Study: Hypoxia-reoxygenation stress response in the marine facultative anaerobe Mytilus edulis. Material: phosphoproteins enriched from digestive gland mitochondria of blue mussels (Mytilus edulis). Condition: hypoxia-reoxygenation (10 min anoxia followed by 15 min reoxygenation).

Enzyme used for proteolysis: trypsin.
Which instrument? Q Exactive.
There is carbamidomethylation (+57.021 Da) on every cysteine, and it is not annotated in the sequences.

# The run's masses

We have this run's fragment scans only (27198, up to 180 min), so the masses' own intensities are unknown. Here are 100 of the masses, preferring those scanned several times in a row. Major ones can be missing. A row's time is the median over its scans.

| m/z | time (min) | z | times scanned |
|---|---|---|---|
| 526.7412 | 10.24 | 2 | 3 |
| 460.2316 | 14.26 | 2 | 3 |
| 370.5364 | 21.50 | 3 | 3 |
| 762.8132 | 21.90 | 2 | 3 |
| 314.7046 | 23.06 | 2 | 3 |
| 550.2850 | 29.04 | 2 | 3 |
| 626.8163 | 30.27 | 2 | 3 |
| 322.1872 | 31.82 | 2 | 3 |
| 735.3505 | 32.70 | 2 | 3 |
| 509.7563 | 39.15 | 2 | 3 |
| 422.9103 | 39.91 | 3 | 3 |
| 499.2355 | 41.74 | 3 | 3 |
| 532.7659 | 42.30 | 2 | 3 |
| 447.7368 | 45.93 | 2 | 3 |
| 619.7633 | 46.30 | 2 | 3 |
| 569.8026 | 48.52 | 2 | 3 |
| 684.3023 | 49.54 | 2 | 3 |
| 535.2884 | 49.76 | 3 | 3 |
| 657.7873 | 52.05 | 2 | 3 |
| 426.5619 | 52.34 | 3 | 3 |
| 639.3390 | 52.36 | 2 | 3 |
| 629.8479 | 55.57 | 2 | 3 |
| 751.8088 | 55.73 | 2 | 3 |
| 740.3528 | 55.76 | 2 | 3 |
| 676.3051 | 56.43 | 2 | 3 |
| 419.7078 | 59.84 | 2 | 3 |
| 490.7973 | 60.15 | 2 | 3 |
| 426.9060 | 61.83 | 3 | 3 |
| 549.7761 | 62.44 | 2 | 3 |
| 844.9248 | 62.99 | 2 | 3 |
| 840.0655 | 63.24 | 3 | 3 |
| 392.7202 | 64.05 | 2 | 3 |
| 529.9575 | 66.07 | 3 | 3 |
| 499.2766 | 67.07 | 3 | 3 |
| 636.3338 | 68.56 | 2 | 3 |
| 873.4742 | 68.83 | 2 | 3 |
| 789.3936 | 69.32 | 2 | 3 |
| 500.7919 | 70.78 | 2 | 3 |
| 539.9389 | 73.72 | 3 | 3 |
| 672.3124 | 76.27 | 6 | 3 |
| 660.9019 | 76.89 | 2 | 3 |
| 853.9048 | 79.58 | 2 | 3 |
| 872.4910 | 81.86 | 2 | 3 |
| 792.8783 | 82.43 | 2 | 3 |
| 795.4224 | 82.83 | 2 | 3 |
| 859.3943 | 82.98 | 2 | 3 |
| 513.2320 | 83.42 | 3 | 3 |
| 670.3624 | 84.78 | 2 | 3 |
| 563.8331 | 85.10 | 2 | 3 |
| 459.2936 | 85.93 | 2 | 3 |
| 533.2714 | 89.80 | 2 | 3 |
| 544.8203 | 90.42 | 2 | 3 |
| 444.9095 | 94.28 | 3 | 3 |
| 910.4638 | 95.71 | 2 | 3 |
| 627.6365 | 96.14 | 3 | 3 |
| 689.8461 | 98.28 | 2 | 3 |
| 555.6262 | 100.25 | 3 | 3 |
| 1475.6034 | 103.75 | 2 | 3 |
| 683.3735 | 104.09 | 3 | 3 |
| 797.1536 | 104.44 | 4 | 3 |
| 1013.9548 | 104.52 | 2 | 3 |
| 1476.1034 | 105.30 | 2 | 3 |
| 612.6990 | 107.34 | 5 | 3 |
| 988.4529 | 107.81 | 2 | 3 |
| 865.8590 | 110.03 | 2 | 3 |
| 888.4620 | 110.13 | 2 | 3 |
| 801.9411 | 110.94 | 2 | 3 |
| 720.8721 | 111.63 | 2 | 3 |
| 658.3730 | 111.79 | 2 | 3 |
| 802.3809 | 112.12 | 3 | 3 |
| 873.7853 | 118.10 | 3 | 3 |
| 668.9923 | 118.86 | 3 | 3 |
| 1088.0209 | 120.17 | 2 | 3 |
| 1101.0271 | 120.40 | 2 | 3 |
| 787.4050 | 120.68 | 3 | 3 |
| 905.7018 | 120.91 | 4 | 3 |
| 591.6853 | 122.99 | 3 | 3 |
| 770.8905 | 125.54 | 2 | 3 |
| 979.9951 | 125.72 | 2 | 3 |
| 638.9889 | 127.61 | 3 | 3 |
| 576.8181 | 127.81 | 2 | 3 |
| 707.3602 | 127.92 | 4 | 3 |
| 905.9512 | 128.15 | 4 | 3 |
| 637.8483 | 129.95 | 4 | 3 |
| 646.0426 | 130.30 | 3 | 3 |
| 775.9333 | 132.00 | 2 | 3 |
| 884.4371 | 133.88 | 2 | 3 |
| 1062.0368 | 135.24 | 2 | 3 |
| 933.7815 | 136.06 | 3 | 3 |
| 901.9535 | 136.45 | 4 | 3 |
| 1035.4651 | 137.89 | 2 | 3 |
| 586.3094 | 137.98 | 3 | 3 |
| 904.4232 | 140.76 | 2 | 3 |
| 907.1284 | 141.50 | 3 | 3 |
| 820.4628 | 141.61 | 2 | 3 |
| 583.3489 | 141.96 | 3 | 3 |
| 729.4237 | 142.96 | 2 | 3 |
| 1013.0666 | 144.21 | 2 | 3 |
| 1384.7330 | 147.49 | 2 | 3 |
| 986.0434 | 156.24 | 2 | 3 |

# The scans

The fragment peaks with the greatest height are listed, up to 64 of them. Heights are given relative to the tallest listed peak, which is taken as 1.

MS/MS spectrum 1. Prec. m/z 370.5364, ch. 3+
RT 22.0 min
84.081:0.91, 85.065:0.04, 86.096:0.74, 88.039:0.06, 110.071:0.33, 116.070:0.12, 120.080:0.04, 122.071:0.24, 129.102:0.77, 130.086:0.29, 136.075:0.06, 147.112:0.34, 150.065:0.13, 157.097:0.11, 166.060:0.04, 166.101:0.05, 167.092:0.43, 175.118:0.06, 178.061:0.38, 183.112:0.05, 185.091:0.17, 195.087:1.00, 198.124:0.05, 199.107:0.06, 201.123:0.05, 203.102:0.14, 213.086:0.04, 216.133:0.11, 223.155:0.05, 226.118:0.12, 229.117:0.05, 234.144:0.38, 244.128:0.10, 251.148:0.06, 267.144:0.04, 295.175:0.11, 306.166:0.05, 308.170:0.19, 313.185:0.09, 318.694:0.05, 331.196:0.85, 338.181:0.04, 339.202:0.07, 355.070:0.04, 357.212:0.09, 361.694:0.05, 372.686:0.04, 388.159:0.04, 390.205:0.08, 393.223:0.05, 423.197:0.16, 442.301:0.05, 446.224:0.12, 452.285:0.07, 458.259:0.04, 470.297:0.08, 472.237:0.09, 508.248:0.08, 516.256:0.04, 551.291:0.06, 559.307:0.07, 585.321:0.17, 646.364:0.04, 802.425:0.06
Top hit: GHLDKLDPSK
P(correct): 99%
Source protein: ATP synthase subunit alpha (MEDL_55948, A0A8S3UNN8)
Identified fragments:
y1 147.112
y2 234.144
y3 331.196
y3^2 166.101
y4 446.224
y5 559.307
y7 802.425
y8^2 458.259
b2 195.087
b3 308.170
b4 423.197
b5 551.291
b7^2 390.205
y1-H2O 129.102
y1-NH3 130.086
y2-H2O 216.133
y3-H2O 313.185
y3-H2O^2 157.097
b5-H2O^2 267.144
b6-H2O 646.364
a2 167.092
int(PS) 185.091
int(LD-CO) 201.123
int(DP) 213.086
int(HL-CO) 223.155
int(LD) 229.117
int(DK) 244.128
int(HL) 251.148
int(LDK) 357.212
int(LDKL) 470.297
int(DKLD) 472.237
immonium K-NH3 84.081
immonium L/I 86.096
immonium D 88.039
immonium H 110.071

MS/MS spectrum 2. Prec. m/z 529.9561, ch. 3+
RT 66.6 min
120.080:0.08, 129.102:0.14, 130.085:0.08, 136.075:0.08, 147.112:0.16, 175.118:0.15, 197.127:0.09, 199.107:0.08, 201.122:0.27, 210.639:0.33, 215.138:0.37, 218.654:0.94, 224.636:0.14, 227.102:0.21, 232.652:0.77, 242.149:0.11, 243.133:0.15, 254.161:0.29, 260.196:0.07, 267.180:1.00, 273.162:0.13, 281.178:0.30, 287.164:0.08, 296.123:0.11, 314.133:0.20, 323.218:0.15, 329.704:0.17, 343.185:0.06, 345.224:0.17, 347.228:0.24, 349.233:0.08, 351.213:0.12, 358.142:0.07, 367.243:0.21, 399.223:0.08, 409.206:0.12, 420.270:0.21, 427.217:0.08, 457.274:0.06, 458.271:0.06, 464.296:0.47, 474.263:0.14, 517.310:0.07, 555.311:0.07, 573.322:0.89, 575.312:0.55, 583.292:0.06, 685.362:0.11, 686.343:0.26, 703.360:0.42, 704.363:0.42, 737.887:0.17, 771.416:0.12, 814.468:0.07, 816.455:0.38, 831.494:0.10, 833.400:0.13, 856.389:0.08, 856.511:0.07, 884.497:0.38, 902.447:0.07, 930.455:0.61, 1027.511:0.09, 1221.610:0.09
Top hit: LPRPPPPEMPESLK
P(correct): 99%
Source protein: SLC25A3 (MEDL_67420, A0A8S3VLU2)
Identified fragments:
y1 147.112
y2 260.196
y3 347.228
y5 573.322
y5^2 287.164
y6 704.363
y7 833.400
y8 930.455
y9 1027.511
y11 1221.610
y13^2 737.887
b3 367.243
b4 464.296
b4^2 232.652
b5^2 281.178
b6^2 329.704
b8 884.497
y1-H2O 129.102
y1-NH3 130.085
y5-H2O 555.311
b3-H2O 349.233
b3-H2O^2 175.118
int(PE-CO) 199.107
int(SL) 201.122
int(PE) 227.102
int(PR) 254.161
int(PES-H2O) 296.123
int(PES) 314.133
int(PRP) 351.213
int(PEM) 358.142
int(PESL) 427.217

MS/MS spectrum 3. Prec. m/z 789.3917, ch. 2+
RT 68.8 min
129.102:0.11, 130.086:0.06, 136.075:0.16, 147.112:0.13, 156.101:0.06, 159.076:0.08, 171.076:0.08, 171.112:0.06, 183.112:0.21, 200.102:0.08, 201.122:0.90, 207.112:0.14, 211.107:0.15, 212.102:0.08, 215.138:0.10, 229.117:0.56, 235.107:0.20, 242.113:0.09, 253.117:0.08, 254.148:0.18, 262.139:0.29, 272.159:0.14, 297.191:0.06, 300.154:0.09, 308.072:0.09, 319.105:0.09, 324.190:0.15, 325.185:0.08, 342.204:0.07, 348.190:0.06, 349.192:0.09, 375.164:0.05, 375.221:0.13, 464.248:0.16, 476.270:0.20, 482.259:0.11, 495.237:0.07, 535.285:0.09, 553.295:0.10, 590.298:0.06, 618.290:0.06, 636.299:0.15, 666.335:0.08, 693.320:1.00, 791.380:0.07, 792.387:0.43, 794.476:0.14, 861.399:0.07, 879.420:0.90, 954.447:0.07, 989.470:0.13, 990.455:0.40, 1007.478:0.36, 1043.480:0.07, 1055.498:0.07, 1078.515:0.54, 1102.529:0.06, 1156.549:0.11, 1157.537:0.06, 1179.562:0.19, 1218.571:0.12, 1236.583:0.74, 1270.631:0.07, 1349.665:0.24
Top hit: EVLGTAQSVGCTIDK
P(correct): 99%
Source protein: Large ribosomal subunit protein uL11 (MEDL_23283, A0A8S3RQP1)
Identified fragments:
y1 147.112
y2 262.139
y3 375.221
y4 476.270
y5 636.299
y6 693.320
y7 792.387
y8 879.420
y9 1007.478
y10 1078.515
y11 1179.562
y12 1236.583
y13 1349.665
b2 229.117
b3 342.204
y1-H2O 129.102
y1-NH3 130.086
y5-H2O 618.290
y9-H2O 989.470
y9-NH3 990.455
y9-H2O^2 495.237
y12-H2O 1218.571
y13-H2O^2 666.335
b2-H2O 211.107
b3-H2O 324.190
b5-H2O 482.259
b6-H2O 553.295
a2 201.122
int(GT) 159.076
int(LG) 171.112
int(AQ) 200.102
int(TI) 215.138
int(LGT-H2O) 254.148
int(LGT) 272.159
int(GCT) 319.105

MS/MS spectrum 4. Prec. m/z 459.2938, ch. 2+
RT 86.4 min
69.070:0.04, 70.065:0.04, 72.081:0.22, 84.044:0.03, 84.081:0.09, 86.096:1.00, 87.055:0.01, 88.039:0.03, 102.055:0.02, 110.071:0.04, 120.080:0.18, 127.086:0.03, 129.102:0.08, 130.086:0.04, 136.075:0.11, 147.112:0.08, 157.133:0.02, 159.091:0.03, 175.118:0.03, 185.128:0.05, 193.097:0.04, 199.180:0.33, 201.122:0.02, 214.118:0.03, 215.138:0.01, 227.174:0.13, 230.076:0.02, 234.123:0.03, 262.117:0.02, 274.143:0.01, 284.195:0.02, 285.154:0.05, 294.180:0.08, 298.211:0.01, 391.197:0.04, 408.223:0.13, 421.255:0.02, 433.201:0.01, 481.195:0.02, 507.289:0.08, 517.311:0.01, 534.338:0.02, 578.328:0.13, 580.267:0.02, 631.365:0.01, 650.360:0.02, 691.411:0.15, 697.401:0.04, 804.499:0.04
Top hit: ILIAVNFK
P(correct): 99%
Source protein: PGRMC1_2 (MEDL_12809, A0A8S3QME0)
Identified fragments:
y1 147.112
y2 294.180
y3 408.223
y4 507.289
y5 578.328
y6 691.411
y7 804.499
b2 227.174
y1-H2O 129.102
y1-NH3 130.086
y3-NH3 391.197
a2 199.180
int(IA-CO) 157.133
int(IA) 185.128
int(VN) 214.118
int(NF-CO) 234.123
int(NF) 262.117
int(IAV) 284.195
int(AVN) 285.154
int(LIA) 298.211
immonium V 72.081
immonium K-NH3 84.081
immonium L/I 86.096
immonium N 87.055
immonium F 120.080

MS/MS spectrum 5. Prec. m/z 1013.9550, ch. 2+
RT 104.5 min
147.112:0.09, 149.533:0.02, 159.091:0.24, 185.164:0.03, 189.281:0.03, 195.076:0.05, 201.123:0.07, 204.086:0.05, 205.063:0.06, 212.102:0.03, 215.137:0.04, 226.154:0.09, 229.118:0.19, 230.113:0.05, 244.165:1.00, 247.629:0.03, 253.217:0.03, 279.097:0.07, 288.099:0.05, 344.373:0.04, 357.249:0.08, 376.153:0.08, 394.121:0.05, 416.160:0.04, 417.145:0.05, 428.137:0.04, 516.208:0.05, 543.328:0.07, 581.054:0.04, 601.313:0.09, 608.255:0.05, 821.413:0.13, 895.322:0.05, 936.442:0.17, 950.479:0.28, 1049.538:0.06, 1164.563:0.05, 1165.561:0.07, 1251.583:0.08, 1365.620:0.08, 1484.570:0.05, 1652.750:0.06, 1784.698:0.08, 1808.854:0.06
Top hit: VEM(+15.99)GTQNSDIDYDWIPK
P(correct): 99%
Source protein: Translocon-associated protein subunit alpha (MEDL_60177, A0A8S3V1R7)
Identified fragments:
y1 147.112
y2 244.165
y3 357.249
y4 543.328
y6 821.413
y7 936.442
y8 1049.538
y9 1164.563
y10 1251.583
y11 1365.620
b2 229.118
b3 376.153
b13 1484.570
y2-H2O 226.154
b5-H2O 516.208
a2 201.123
int(M(+15.99)G) 205.063
int(TQ-H2O) 212.102
int(TQ) 230.113
int(DY) 279.097
int(DYD) 394.121
immonium W 159.091
y9 13C 1165.561

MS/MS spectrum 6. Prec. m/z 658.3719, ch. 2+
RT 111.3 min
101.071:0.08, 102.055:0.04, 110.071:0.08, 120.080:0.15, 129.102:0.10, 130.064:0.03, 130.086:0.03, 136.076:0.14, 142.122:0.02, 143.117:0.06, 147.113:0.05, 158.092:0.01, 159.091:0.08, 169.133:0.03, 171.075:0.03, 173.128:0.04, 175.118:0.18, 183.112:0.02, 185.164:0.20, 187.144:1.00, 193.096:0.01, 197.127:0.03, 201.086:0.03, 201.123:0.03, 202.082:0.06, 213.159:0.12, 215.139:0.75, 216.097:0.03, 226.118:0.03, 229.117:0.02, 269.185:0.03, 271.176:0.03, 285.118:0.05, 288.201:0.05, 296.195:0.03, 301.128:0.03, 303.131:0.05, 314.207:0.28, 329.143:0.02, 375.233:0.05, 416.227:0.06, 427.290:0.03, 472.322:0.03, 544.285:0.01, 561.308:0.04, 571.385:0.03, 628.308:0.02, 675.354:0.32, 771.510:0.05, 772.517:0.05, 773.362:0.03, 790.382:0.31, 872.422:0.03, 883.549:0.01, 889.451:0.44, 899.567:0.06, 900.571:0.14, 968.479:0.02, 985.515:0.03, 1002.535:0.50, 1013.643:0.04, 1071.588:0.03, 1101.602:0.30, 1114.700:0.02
Top hit: TLVLVDNWSLR
P(correct): 99%
Source protein: Dolichyl-diphosphooligosaccharide--protein glycosyltransferase 48 kDa subunit (MEDL_40754, A0A8S3T8M1)
Identified fragments:
y1 175.118
y2 288.201
y3 375.233
y4 561.308
y5 675.354
y6 790.382
y7 889.451
y8 1002.535
y9 1101.602
b2 215.139
b3 314.207
b4 427.290
y1-NH3 158.092
y2-NH3 271.176
y4-NH3 544.285
y6-NH3 773.362
y7-NH3 872.422
y8-NH3 985.515
b2-H2O 197.127
b3-H2O 296.195
a2 187.144
int(SL-CO) 173.128
int(SL-H2O) 183.112
int(LV-CO) 185.164
int(SL) 201.123
int(LV) 213.159
int(NW) 301.128
int(VDN) 329.143
immonium W 159.091

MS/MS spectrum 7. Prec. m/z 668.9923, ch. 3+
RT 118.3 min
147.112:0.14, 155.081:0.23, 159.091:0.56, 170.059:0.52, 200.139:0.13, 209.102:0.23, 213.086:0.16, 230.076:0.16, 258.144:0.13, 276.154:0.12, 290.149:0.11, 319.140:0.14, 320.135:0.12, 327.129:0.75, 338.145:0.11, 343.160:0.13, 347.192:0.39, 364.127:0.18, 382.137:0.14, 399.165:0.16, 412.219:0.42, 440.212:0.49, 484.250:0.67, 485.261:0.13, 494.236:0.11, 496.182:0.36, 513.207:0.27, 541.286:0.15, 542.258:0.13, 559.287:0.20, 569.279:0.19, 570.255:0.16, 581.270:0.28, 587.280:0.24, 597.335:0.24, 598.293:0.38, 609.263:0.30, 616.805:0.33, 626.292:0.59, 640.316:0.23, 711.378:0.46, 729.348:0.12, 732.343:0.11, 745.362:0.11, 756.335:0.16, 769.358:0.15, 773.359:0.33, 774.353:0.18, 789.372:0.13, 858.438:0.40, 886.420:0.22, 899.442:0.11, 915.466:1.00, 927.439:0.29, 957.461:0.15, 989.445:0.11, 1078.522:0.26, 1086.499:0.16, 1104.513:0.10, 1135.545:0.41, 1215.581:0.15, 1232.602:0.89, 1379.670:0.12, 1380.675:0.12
Top hit: WPDNIFPGYGFNLHAEK
P(correct): 99%
Source protein: SLC9A3R1 (MEDL_3036, A0A8S3PUB7)
Identified fragments:
y1 147.112
y2 276.154
y3 347.192
y4 484.250
y5 597.335
y6 711.378
y7 858.438
y8 915.466
y9 1078.522
y10 1135.545
y11 1232.602
y11^2 616.805
y12 1379.670
b3 399.165
b4 513.207
b5 626.292
b6 773.359
b8 927.439
y2-H2O 258.144
y11-NH3 1215.581
b4-NH3 496.182
b5-NH3 609.263
b6-NH3 756.335
a5 598.293
a6 745.362
a8 899.442
int(PG) 155.081
int(HA) 209.102
int(PD) 213.086
int(DN) 230.076
int(GFN) 319.140
int(HAE-H2O) 320.135
int(PDN) 327.129
int(HAE) 338.145
int(DNI) 343.160
int(PDNI) 440.212
int(PDNIF) 587.280
immonium W 159.091
y12 13C 1380.675

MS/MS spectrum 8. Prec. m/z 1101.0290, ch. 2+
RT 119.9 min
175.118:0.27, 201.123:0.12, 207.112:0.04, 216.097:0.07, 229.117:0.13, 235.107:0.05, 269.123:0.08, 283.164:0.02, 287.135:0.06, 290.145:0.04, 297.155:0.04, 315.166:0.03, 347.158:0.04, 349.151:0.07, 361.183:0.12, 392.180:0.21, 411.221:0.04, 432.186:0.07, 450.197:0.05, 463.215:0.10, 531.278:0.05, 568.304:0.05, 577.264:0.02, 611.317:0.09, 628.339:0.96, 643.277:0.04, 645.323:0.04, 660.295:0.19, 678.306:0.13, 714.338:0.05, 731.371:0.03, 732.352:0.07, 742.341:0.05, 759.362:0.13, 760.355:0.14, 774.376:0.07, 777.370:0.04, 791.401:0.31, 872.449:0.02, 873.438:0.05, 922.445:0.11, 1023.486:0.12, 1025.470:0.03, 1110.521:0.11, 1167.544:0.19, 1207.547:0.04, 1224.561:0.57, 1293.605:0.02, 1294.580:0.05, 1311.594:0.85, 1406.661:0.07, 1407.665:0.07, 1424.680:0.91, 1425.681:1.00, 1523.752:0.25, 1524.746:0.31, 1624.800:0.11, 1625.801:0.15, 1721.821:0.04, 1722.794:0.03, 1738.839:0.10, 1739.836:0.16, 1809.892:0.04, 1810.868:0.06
Top hit: DLYANTVLSGGSTMYPGIADR
P(correct): 99%
Source protein: ACTB_G1 (MEDL_9034, A0A8S3QAG3)
Identified fragments:
y1 175.118
y2 290.145
y3 361.183
y6 628.339
y7 791.401
y8 922.445
y9 1023.486
y10 1110.521
y11 1167.544
y12 1224.561
y13 1311.594
y14 1424.680
y15 1523.752
y16 1624.800
y17 1738.839
y18 1809.892
b2 229.117
b3 392.180
b4 463.215
b5 577.264
b6 678.306
b7 777.370
y6-NH3 611.317
y7-NH3 774.376
y12-NH3 1207.547
y13-NH3 1294.580
y14-H2O 1406.661
y14-NH3 1407.665
y17-NH3 1721.821
b6-H2O 660.295
b7-H2O 759.362
b7-NH3 760.355
b8-H2O 872.449
b8-NH3 873.438
a2 201.123
int(YA-CO) 207.112
int(NT) 216.097
int(YA) 235.107
int(ANT-H2O) 269.123
int(ANT) 287.135
int(NTV-H2O) 297.155
int(NTV) 315.166
int(YAN) 349.151
int(YANT) 450.197
y14 13C 1425.681
y15 13C 1524.746
y16 13C 1625.801
y17 13C 1739.836

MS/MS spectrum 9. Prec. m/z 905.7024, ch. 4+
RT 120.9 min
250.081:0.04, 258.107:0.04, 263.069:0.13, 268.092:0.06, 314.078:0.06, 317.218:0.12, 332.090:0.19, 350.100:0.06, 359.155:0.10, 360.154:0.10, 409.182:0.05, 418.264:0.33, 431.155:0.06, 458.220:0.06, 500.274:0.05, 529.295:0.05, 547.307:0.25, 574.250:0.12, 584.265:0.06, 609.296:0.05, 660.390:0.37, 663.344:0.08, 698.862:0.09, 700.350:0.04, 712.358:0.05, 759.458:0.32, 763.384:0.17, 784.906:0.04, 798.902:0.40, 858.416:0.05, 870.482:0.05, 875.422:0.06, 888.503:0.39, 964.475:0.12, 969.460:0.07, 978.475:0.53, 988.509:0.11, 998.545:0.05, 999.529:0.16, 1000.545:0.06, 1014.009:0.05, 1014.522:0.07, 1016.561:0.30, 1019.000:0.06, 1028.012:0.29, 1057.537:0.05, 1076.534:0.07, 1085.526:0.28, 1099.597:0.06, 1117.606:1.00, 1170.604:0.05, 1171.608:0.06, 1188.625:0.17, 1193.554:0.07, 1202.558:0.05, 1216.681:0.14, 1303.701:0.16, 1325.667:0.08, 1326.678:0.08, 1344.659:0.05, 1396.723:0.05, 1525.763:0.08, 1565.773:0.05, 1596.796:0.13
Top hit: GPVNTDKYLSIHAEAPDFVDM(+15.99)SVTQEVLETGIK
P(correct): 99%
Source protein: a variant or close relative of ATP synthase subunit beta (MEDL_31158, A0A8S3S6H1)
Identified fragments:
y3 317.218
y4 418.264
y5 547.307
y6 660.390
y7 759.458
y8 888.503
y9 1016.561
y10 1117.606
y11 1216.681
y12 1303.701
y14 1565.773
b6 584.265
b7 712.358
b8 875.422
b9 988.509
b11 1188.625
b12^2 663.344
b13 1396.723
b13^2 698.862
b14 1525.763
b14^2 763.384
b15 1596.796
b15^2 798.902
b18^2 978.475
b19^2 1028.012
b20^2 1085.526
b22^2 1202.558
y5-H2O 529.295
y8-H2O 870.482
y9-H2O 998.545
y9-NH3 999.529
y9-NH3^2 500.274
y10-H2O 1099.597
b10-H2O 1057.537
b11-H2O 1170.604
b19-H2O^2 1019.000
b22-H2O^2 1193.554
int(QE) 258.107
int(DM(+15.99)) 263.069
int(DM(+15.99)S-H2O) 332.090
int(DM(+15.99)S) 350.100
int(TQE) 359.155
int(PDF) 360.154
int(HAEA) 409.182
int(VTQE) 458.220
int(PDFVD) 574.250
b11-H2O 13C 1171.608

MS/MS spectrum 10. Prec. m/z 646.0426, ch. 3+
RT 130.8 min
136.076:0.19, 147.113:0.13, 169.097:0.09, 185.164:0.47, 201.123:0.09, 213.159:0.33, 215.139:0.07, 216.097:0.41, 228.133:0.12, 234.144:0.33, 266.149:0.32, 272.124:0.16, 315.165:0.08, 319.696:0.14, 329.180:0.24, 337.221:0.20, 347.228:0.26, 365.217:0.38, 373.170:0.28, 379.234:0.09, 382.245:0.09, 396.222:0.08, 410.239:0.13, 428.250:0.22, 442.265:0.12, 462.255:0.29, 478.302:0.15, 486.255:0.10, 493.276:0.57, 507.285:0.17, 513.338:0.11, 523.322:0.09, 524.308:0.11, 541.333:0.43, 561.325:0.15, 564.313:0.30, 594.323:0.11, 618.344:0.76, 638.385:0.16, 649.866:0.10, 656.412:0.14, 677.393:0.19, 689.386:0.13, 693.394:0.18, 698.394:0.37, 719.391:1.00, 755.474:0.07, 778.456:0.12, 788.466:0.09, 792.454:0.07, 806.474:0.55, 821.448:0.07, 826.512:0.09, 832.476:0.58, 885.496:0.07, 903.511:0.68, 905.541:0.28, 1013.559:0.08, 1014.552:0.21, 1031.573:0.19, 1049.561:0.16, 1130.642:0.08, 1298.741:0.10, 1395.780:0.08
Top hit: LVSQLPPAVQALTGVDLSK
P(correct): 99%
Source protein: FLOT (MEDL_48705, A0A8S3TR37)
Identified fragments:
y1 147.113
y2 234.144
y3 347.228
y4 462.255
y5 561.325
y6 618.344
y7 719.391
y8 832.476
y9 903.511
y10 1031.573
y11 1130.642
y13^2 649.866
y14 1395.780
y14^2 698.394
b2 213.159
b4 428.250
b5 541.333
b6 638.385
b8 806.474
b9 905.541
y9-H2O 885.496
y10-H2O 1013.559
y10-NH3 1014.552
y10-H2O^2 507.285
y14-H2O^2 689.386
b4-H2O 410.239
b5-H2O 523.322
b5-NH3 524.308
b8-H2O 788.466
a2 185.164
a5 513.338
int(PA) 169.097
int(LS) 201.123
int(LT) 215.139
int(SQ) 216.097
int(VQ) 228.133
int(PPA) 266.149
int(GVD) 272.124
int(VSQ) 315.165
int(SQL) 329.180
int(PPAV) 365.217
int(TGVD) 373.170
int(LPPA) 379.234
int(PAVQ) 396.222
int(PPAVQ) 493.276
int(PPAVQA) 564.313

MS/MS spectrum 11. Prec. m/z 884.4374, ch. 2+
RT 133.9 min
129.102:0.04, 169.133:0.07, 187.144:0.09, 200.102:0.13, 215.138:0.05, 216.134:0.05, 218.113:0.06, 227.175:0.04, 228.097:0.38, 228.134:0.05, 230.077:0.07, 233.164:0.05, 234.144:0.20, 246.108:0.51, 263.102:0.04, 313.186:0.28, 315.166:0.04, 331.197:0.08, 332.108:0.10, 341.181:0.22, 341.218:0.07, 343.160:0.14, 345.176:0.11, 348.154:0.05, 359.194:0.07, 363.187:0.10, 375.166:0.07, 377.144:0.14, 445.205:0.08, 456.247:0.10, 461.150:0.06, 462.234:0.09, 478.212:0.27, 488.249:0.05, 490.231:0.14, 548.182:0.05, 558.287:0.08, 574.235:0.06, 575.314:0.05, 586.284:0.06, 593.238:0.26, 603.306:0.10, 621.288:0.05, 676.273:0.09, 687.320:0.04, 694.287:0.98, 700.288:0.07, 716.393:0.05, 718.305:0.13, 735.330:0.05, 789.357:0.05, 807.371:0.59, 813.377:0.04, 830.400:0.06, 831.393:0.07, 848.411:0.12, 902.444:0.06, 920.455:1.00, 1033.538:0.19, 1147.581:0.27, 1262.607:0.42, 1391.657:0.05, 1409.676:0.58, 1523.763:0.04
Top hit: SGTIFDNILITDDESK
P(correct): 99%
Source protein: Calreticulin (MEDL_18512, A0A8S3R7D4)
Identified fragments:
y2 234.144
y3 363.187
y4 478.212
y5 593.238
y6 694.287
y7 807.371
y8 920.455
y9 1033.538
y10 1147.581
y11 1262.607
y12 1409.676
b3 246.108
b4 359.194
b6 621.288
b7 735.330
b8 848.411
y1-H2O 129.102
y2-H2O 216.134
y3-H2O 345.176
y6-H2O 676.273
y7-H2O 789.357
y8-H2O 902.444
y12-H2O 1391.657
b3-H2O 228.097
b4-H2O 341.181
b5-H2O 488.249
b7-NH3 718.305
b8-H2O 830.400
b8-NH3 831.393
a3 218.113
a4 331.197
int(TI-CO) 187.144
int(TI) 215.138
int(IL) 227.175
int(NI) 228.134
int(DN) 230.077
int(FD) 263.102
int(TDD) 332.108
int(NIL) 341.218
int(DNI) 343.160
int(FDN) 377.144
int(DNIL) 456.247
int(TDDE) 461.150
int(IFDN) 490.231

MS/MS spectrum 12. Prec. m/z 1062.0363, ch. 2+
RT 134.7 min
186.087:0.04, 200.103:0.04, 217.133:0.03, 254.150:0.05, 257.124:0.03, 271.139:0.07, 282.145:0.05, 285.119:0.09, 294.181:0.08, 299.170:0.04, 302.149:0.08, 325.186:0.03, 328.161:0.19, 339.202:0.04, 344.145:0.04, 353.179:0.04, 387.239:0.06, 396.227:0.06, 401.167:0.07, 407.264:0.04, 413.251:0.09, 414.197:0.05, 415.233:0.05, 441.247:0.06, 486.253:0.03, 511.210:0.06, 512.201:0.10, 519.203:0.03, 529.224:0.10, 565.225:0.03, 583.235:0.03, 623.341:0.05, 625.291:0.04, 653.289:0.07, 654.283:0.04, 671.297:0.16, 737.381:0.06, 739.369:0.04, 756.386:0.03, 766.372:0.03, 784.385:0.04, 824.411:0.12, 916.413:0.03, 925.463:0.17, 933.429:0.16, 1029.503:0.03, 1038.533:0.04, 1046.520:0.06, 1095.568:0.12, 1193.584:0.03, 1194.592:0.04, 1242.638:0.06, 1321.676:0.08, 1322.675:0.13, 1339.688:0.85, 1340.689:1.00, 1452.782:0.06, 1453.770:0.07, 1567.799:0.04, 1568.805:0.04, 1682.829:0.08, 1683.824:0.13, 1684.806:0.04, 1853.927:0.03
Top hit: AAQGIDDIPFGITSNTDIFK
P(correct): 99%
Source protein: Protein disulfide-isomerase (MEDL_49254, A0A8S3TYR7)
Identified fragments:
y2 294.181
y3 407.264
y5 623.341
y6 737.381
y7 824.411
y8 925.463
y10 1095.568
y11 1242.638
y12 1339.688
y13 1452.782
y14 1567.799
y15 1682.829
b3 271.139
b4 328.161
b5 441.247
b7 671.297
b8 784.385
y12-H2O 1321.676
y12-NH3 1322.675
b7-H2O 653.289
b8-H2O 766.372
a5 413.251
a8 756.386
int(QG) 186.087
int(AQ) 200.103
int(AQG) 257.124
int(QGI) 299.170
int(PFG) 302.149
int(IDD) 344.145
int(GIDD) 401.167
int(QGID) 414.197
int(IPFG) 415.233
y12 13C 1340.689
y14 13C 1568.805
y15 13C 1683.824

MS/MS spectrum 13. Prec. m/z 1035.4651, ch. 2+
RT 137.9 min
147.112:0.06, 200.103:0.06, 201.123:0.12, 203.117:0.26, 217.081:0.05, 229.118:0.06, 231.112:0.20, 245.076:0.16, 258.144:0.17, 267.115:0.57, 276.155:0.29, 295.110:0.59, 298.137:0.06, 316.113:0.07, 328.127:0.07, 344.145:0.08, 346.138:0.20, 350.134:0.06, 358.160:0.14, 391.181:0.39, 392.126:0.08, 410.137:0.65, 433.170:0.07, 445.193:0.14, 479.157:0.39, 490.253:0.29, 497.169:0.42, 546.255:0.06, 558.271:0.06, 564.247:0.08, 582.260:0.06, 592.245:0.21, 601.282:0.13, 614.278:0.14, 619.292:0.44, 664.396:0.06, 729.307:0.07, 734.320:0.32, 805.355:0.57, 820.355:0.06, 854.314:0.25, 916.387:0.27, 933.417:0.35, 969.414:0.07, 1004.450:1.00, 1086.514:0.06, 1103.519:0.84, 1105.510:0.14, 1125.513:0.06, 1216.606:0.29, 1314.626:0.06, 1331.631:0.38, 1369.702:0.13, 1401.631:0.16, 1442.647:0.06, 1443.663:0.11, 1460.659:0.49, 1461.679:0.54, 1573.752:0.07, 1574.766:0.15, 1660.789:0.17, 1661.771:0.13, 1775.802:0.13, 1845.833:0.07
Top hit: M(+15.99)FDSIEDIVAQADEVDEK
P(correct): 99%
Source protein: Dolichyl-diphosphooligosaccharide--protein glycosyltransferase subunit 2 (MEDL_56107, A0A8S3UP20)
Identified fragments:
y1 147.112
y2 276.155
y3 391.181
y4 490.253
y5 619.292
y6 734.320
y7 805.355
y8 933.417
y9 1004.450
y10 1103.519
y11 1216.606
y12 1331.631
y13 1460.659
y14 1573.752
y15 1660.789
y16 1775.802
b2 295.110
b3 410.137
b4 497.169
b7 854.314
y2-H2O 258.144
y5-H2O 601.282
y8-NH3 916.387
y13-H2O 1442.647
b2-CH4SO 231.112
b3-CH4SO 346.138
b3-H2O 392.126
b4-CH4SO 433.170
b4-H2O 479.157
b5-CH4SO 546.255
b5-H2O 592.245
a2 267.115
int(AQ) 200.103
int(SI) 201.123
int(ED-CO) 217.081
int(DI) 229.118
int(ED) 245.076
int(ADE) 316.113
int(DEV) 344.145
int(FDS) 350.134
int(IED) 358.160
int(DSIE) 445.193

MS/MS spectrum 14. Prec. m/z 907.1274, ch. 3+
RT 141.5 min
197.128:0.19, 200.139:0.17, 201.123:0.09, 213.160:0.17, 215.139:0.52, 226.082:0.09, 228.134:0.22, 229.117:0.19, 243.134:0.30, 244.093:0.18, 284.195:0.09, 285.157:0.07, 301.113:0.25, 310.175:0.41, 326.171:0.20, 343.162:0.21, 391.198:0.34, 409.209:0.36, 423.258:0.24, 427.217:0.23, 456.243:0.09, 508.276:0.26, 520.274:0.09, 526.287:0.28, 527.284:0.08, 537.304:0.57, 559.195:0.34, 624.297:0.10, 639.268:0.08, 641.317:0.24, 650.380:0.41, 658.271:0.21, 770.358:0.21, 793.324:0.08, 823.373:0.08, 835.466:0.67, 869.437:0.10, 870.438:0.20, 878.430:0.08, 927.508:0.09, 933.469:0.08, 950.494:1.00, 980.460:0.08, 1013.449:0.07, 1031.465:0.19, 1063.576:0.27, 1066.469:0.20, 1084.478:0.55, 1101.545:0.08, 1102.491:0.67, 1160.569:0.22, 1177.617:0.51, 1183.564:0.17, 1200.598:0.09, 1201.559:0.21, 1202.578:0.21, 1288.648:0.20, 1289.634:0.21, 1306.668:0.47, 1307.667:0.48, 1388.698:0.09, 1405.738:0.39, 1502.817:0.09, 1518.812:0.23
Top hit: ELTTVDEENAVIVENLDGQINLYK
P(correct): 99%
Source protein: ATPeF0D (MEDL_6716, A0A8S3Q7P2)
Identified fragments:
y2 310.175
y3 423.258
y4 537.304
y5 650.380
y7 835.466
y8 950.494
y9 1063.576
y10 1177.617
y11 1306.668
y12 1405.738
y13 1518.812
b2 243.134
b9 1031.465
b10 1102.491
b11 1201.559
y4-NH3 520.274
y8-NH3 933.469
y11-H2O 1288.648
y11-NH3 1289.634
y12-NH3 1388.698
b3-H2O 326.171
b4-H2O 427.217
b5-H2O 526.287
b6-H2O 641.317
b7-H2O 770.358
b9-H2O 1013.449
b10-H2O 1084.478
a2 215.139
int(NL-CO) 200.139
int(TV) 201.123
int(VI) 213.160
int(EN-H2O) 226.082
int(NL) 228.134
int(VE) 229.117
int(EN) 244.093
int(AVI) 284.195
int(NAV) 285.157
int(DGQ) 301.113
int(VEN) 343.162
int(NLY) 391.198
int(IVEN) 456.243
y11 13C 1307.667

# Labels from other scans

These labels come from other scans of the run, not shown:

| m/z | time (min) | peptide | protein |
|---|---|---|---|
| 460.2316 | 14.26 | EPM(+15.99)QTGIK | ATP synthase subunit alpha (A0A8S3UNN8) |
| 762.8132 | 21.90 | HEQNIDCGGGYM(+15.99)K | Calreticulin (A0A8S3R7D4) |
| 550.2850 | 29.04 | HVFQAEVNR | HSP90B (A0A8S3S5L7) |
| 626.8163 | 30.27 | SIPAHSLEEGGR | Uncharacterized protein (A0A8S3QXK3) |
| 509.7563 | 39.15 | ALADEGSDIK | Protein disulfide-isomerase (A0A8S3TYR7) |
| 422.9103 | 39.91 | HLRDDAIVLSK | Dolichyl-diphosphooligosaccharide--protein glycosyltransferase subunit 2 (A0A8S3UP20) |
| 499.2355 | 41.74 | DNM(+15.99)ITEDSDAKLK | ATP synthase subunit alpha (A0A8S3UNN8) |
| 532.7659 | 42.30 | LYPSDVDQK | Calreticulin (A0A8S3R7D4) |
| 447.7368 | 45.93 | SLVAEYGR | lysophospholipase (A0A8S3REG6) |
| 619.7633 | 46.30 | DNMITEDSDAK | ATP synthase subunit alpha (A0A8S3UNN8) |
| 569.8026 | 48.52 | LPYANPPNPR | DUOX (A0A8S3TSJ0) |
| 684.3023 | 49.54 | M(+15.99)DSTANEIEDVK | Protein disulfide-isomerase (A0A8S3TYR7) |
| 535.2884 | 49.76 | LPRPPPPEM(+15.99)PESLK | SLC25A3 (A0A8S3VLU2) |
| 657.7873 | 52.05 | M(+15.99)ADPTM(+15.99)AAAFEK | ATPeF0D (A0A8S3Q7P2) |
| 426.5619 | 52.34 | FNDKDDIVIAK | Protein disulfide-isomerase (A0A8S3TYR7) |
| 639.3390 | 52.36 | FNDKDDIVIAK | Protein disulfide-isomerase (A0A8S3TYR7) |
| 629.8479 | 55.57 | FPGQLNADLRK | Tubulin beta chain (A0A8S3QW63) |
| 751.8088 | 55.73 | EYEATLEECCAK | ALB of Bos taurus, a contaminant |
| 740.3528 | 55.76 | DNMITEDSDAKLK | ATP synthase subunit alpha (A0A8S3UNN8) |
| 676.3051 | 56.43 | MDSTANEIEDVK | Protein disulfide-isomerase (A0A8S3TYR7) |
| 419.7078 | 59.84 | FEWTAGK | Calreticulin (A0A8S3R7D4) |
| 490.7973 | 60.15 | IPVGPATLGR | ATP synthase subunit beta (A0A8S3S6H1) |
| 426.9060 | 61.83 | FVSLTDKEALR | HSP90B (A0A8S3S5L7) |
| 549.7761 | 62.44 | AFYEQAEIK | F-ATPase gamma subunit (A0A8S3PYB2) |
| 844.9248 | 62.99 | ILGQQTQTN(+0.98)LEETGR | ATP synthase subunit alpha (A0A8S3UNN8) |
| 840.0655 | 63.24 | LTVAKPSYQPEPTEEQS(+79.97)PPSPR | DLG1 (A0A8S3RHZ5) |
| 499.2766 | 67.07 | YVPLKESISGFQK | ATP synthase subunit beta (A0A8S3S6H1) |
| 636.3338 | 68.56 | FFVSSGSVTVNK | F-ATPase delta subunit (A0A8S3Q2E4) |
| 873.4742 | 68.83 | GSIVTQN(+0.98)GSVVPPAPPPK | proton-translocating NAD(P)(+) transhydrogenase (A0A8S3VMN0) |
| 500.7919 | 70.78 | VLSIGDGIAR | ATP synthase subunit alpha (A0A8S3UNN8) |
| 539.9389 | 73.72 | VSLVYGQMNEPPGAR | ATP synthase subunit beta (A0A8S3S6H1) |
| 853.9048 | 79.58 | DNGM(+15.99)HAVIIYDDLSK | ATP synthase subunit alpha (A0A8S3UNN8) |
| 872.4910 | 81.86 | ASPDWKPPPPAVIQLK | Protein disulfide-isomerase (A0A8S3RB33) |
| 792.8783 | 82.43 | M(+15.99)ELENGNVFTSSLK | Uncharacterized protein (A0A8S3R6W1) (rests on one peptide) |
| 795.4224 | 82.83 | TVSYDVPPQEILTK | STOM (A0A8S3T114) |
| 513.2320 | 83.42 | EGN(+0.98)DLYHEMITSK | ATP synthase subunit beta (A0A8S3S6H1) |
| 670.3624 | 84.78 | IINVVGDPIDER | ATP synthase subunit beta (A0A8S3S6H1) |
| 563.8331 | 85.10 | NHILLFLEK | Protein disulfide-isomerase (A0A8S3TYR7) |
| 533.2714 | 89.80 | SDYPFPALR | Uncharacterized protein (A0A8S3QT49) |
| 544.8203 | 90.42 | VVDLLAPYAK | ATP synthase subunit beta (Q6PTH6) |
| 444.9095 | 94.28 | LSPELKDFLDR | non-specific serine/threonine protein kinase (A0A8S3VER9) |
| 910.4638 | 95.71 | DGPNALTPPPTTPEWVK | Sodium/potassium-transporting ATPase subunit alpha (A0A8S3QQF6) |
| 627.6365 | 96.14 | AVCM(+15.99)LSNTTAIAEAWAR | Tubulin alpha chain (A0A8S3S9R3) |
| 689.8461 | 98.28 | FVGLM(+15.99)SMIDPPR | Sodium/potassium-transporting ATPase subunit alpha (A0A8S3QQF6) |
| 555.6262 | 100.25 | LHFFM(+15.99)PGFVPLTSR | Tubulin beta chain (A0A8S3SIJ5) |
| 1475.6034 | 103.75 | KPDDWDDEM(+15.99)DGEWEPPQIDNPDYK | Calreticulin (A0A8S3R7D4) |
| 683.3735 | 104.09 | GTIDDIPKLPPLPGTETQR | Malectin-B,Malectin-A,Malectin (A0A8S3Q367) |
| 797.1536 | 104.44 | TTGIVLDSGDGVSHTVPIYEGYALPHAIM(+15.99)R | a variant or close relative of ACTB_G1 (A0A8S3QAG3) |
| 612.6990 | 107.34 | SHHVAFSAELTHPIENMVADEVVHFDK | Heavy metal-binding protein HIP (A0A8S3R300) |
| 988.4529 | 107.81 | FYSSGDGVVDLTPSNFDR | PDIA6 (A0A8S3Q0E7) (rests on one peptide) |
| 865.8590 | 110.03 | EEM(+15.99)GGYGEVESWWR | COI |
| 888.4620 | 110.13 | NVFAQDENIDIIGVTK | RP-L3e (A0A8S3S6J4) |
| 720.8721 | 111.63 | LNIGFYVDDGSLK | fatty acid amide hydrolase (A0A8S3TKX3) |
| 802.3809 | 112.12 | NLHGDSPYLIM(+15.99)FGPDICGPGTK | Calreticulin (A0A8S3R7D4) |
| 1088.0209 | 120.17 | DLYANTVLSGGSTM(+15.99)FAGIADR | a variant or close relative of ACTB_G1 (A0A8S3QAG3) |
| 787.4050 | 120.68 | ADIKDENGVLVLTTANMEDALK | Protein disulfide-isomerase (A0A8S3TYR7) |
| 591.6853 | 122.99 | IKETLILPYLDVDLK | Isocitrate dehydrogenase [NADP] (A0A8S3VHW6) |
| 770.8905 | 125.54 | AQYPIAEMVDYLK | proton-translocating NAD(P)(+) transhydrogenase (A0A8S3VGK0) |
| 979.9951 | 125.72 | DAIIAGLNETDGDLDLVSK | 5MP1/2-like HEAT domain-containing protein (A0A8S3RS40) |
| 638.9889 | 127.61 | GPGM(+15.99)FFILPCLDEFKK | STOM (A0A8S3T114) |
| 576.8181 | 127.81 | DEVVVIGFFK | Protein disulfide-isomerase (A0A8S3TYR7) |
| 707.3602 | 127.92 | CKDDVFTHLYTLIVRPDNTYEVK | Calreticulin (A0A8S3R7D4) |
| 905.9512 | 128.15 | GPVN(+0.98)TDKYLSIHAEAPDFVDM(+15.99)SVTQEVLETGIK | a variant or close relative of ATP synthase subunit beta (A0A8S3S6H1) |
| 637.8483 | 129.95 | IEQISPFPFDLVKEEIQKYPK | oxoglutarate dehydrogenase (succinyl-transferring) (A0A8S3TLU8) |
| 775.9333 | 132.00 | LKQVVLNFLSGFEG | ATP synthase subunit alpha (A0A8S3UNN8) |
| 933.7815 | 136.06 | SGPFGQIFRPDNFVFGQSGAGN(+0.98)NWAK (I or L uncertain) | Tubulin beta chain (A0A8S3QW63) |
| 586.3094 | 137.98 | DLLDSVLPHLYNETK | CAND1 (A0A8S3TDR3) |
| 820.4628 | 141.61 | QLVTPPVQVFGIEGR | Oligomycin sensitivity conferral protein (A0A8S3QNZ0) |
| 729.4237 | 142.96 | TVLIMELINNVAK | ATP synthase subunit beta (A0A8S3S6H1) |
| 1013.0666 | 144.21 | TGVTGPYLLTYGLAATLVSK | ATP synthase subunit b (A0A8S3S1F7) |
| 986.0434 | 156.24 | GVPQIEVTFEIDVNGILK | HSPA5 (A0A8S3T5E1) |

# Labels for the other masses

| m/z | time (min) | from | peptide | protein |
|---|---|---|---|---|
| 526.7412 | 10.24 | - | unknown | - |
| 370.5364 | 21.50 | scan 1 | GHLDKLDPSK | ATP synthase subunit alpha (A0A8S3UNN8) |
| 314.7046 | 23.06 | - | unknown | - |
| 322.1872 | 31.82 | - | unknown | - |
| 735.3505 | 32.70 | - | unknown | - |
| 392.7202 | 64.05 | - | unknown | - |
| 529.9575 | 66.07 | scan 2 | LPRPPPPEMPESLK | SLC25A3 (A0A8S3VLU2) |
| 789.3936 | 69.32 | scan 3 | EVLGTAQSVGCTIDK | Large ribosomal subunit protein uL11 (A0A8S3RQP1) |
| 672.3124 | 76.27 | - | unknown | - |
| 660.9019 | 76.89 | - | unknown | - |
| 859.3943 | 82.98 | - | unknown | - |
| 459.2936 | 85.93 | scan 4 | ILIAVNFK | PGRMC1_2 (A0A8S3QME0) |
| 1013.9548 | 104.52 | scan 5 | VEM(+15.99)GTQNSDIDYDWIPK | Translocon-associated protein subunit alpha (A0A8S3V1R7) |
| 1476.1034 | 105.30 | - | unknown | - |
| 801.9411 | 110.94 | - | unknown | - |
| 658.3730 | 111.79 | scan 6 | TLVLVDNWSLR | Dolichyl-diphosphooligosaccharide--protein glycosyltransferase 48 kDa subunit (A0A8S3T8M1) |
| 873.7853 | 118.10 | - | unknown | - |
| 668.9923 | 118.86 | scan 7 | WPDNIFPGYGFNLHAEK | SLC9A3R1 (A0A8S3PUB7) |
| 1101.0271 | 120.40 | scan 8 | DLYANTVLSGGSTMYPGIADR | ACTB_G1 (A0A8S3QAG3) |
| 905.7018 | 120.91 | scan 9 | GPVNTDKYLSIHAEAPDFVDM(+15.99)SVTQEVLETGIK | a variant or close relative of ATP synthase subunit beta (A0A8S3S6H1) |
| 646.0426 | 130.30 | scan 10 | LVSQLPPAVQALTGVDLSK | FLOT (A0A8S3TR37) |
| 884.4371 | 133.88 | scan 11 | SGTIFDNILITDDESK | Calreticulin (A0A8S3R7D4) |
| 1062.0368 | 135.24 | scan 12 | AAQGIDDIPFGITSNTDIFK | Protein disulfide-isomerase (A0A8S3TYR7) |
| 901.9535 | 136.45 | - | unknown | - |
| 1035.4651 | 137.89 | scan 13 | M(+15.99)FDSIEDIVAQADEVDEK | Dolichyl-diphosphooligosaccharide--protein glycosyltransferase subunit 2 (A0A8S3UP20) |
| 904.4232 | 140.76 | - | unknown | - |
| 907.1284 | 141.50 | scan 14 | ELTTVDEENAVIVENLDGQINLYK | ATPeF0D (A0A8S3Q7P2) |
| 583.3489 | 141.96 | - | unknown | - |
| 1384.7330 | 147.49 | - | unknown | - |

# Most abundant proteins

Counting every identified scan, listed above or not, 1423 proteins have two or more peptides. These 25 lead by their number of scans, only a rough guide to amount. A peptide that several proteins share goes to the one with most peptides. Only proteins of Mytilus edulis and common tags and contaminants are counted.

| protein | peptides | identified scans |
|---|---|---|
| ATP synthase subunit beta (MEDL_31158, A0A8S3S6H1) | 38 | 837 |
| Protein disulfide-isomerase (MEDL_49254, A0A8S3TYR7) | 62 | 823 |
| ATP synthase subunit alpha (MEDL_55948, A0A8S3UNN8) | 56 | 673 |
| Calreticulin (MEDL_18512, A0A8S3R7D4) | 42 | 379 |
| Tubulin beta chain (MEDL_13752, A0A8S3QW63) | 37 | 215 |
| Tubulin alpha chain (MEDL_28914, A0A8S3S9R3) | 43 | 181 |
| HSPA5 (MEDL_40066, A0A8S3T5E1) | 50 | 177 |
| HSP90B (MEDL_30224, A0A8S3SEB5) | 37 | 173 |
| NAD-dependent epimerase/dehydratase domain-containing protein (MEDL_32712, A0A8S3SEA7) | 41 | 156 |
| F-actin cross-linking protein (MEDL_7186, A0A8S3Q5J1) | 52 | 153 |
| ADP/ATP translocase (MEDL_43957, A0A8S3TBB4) | 20 | 151 |
| ACTB_G1 (MEDL_9034, A0A8S3QAG3) | 43 | 130 |
| Sodium/potassium-transporting ATPase subunit alpha (MEDL_12632, A0A8S3QQF6) | 47 | 128 |
| Albumin (ALB, P02769, Bos taurus), a common contaminant | 44 | 104 |
| SLC9A3R1 (MEDL_3036, A0A8S3PUB7) | 35 | 93 |
| HSP90A (MEDL_57432, A0A8S3UNI6) | 45 | 88 |
| HSP90B (MEDL_30204, A0A8S3S5L7) | 26 | 79 |
| LLGL (MEDL_1869, A0A8S3PRL2) | 42 | 76 |
| SPTA (MEDL_68691, A0A8S3VJJ1) | 64 | 73 |
| VDAC2 (MEDL_32492, A0A8S3SPQ5) | 17 | 72 |
| ATP synthase subunit beta (Q6PTH6) | 3 | 68 |
| Major vault protein (MEDL_1285, A0A8S3PSE1) | 41 | 64 |
| RDX (MEDL_36806, A0A8S3T3C9) | 34 | 64 |
| 60S acidic ribosomal protein P0 (MEDL_26391, A0A8S3RZZ6) | 21 | 64 |
| Spectrin beta chain (MEDL_33066, A0A8S3SLQ4) | 47 | 62 |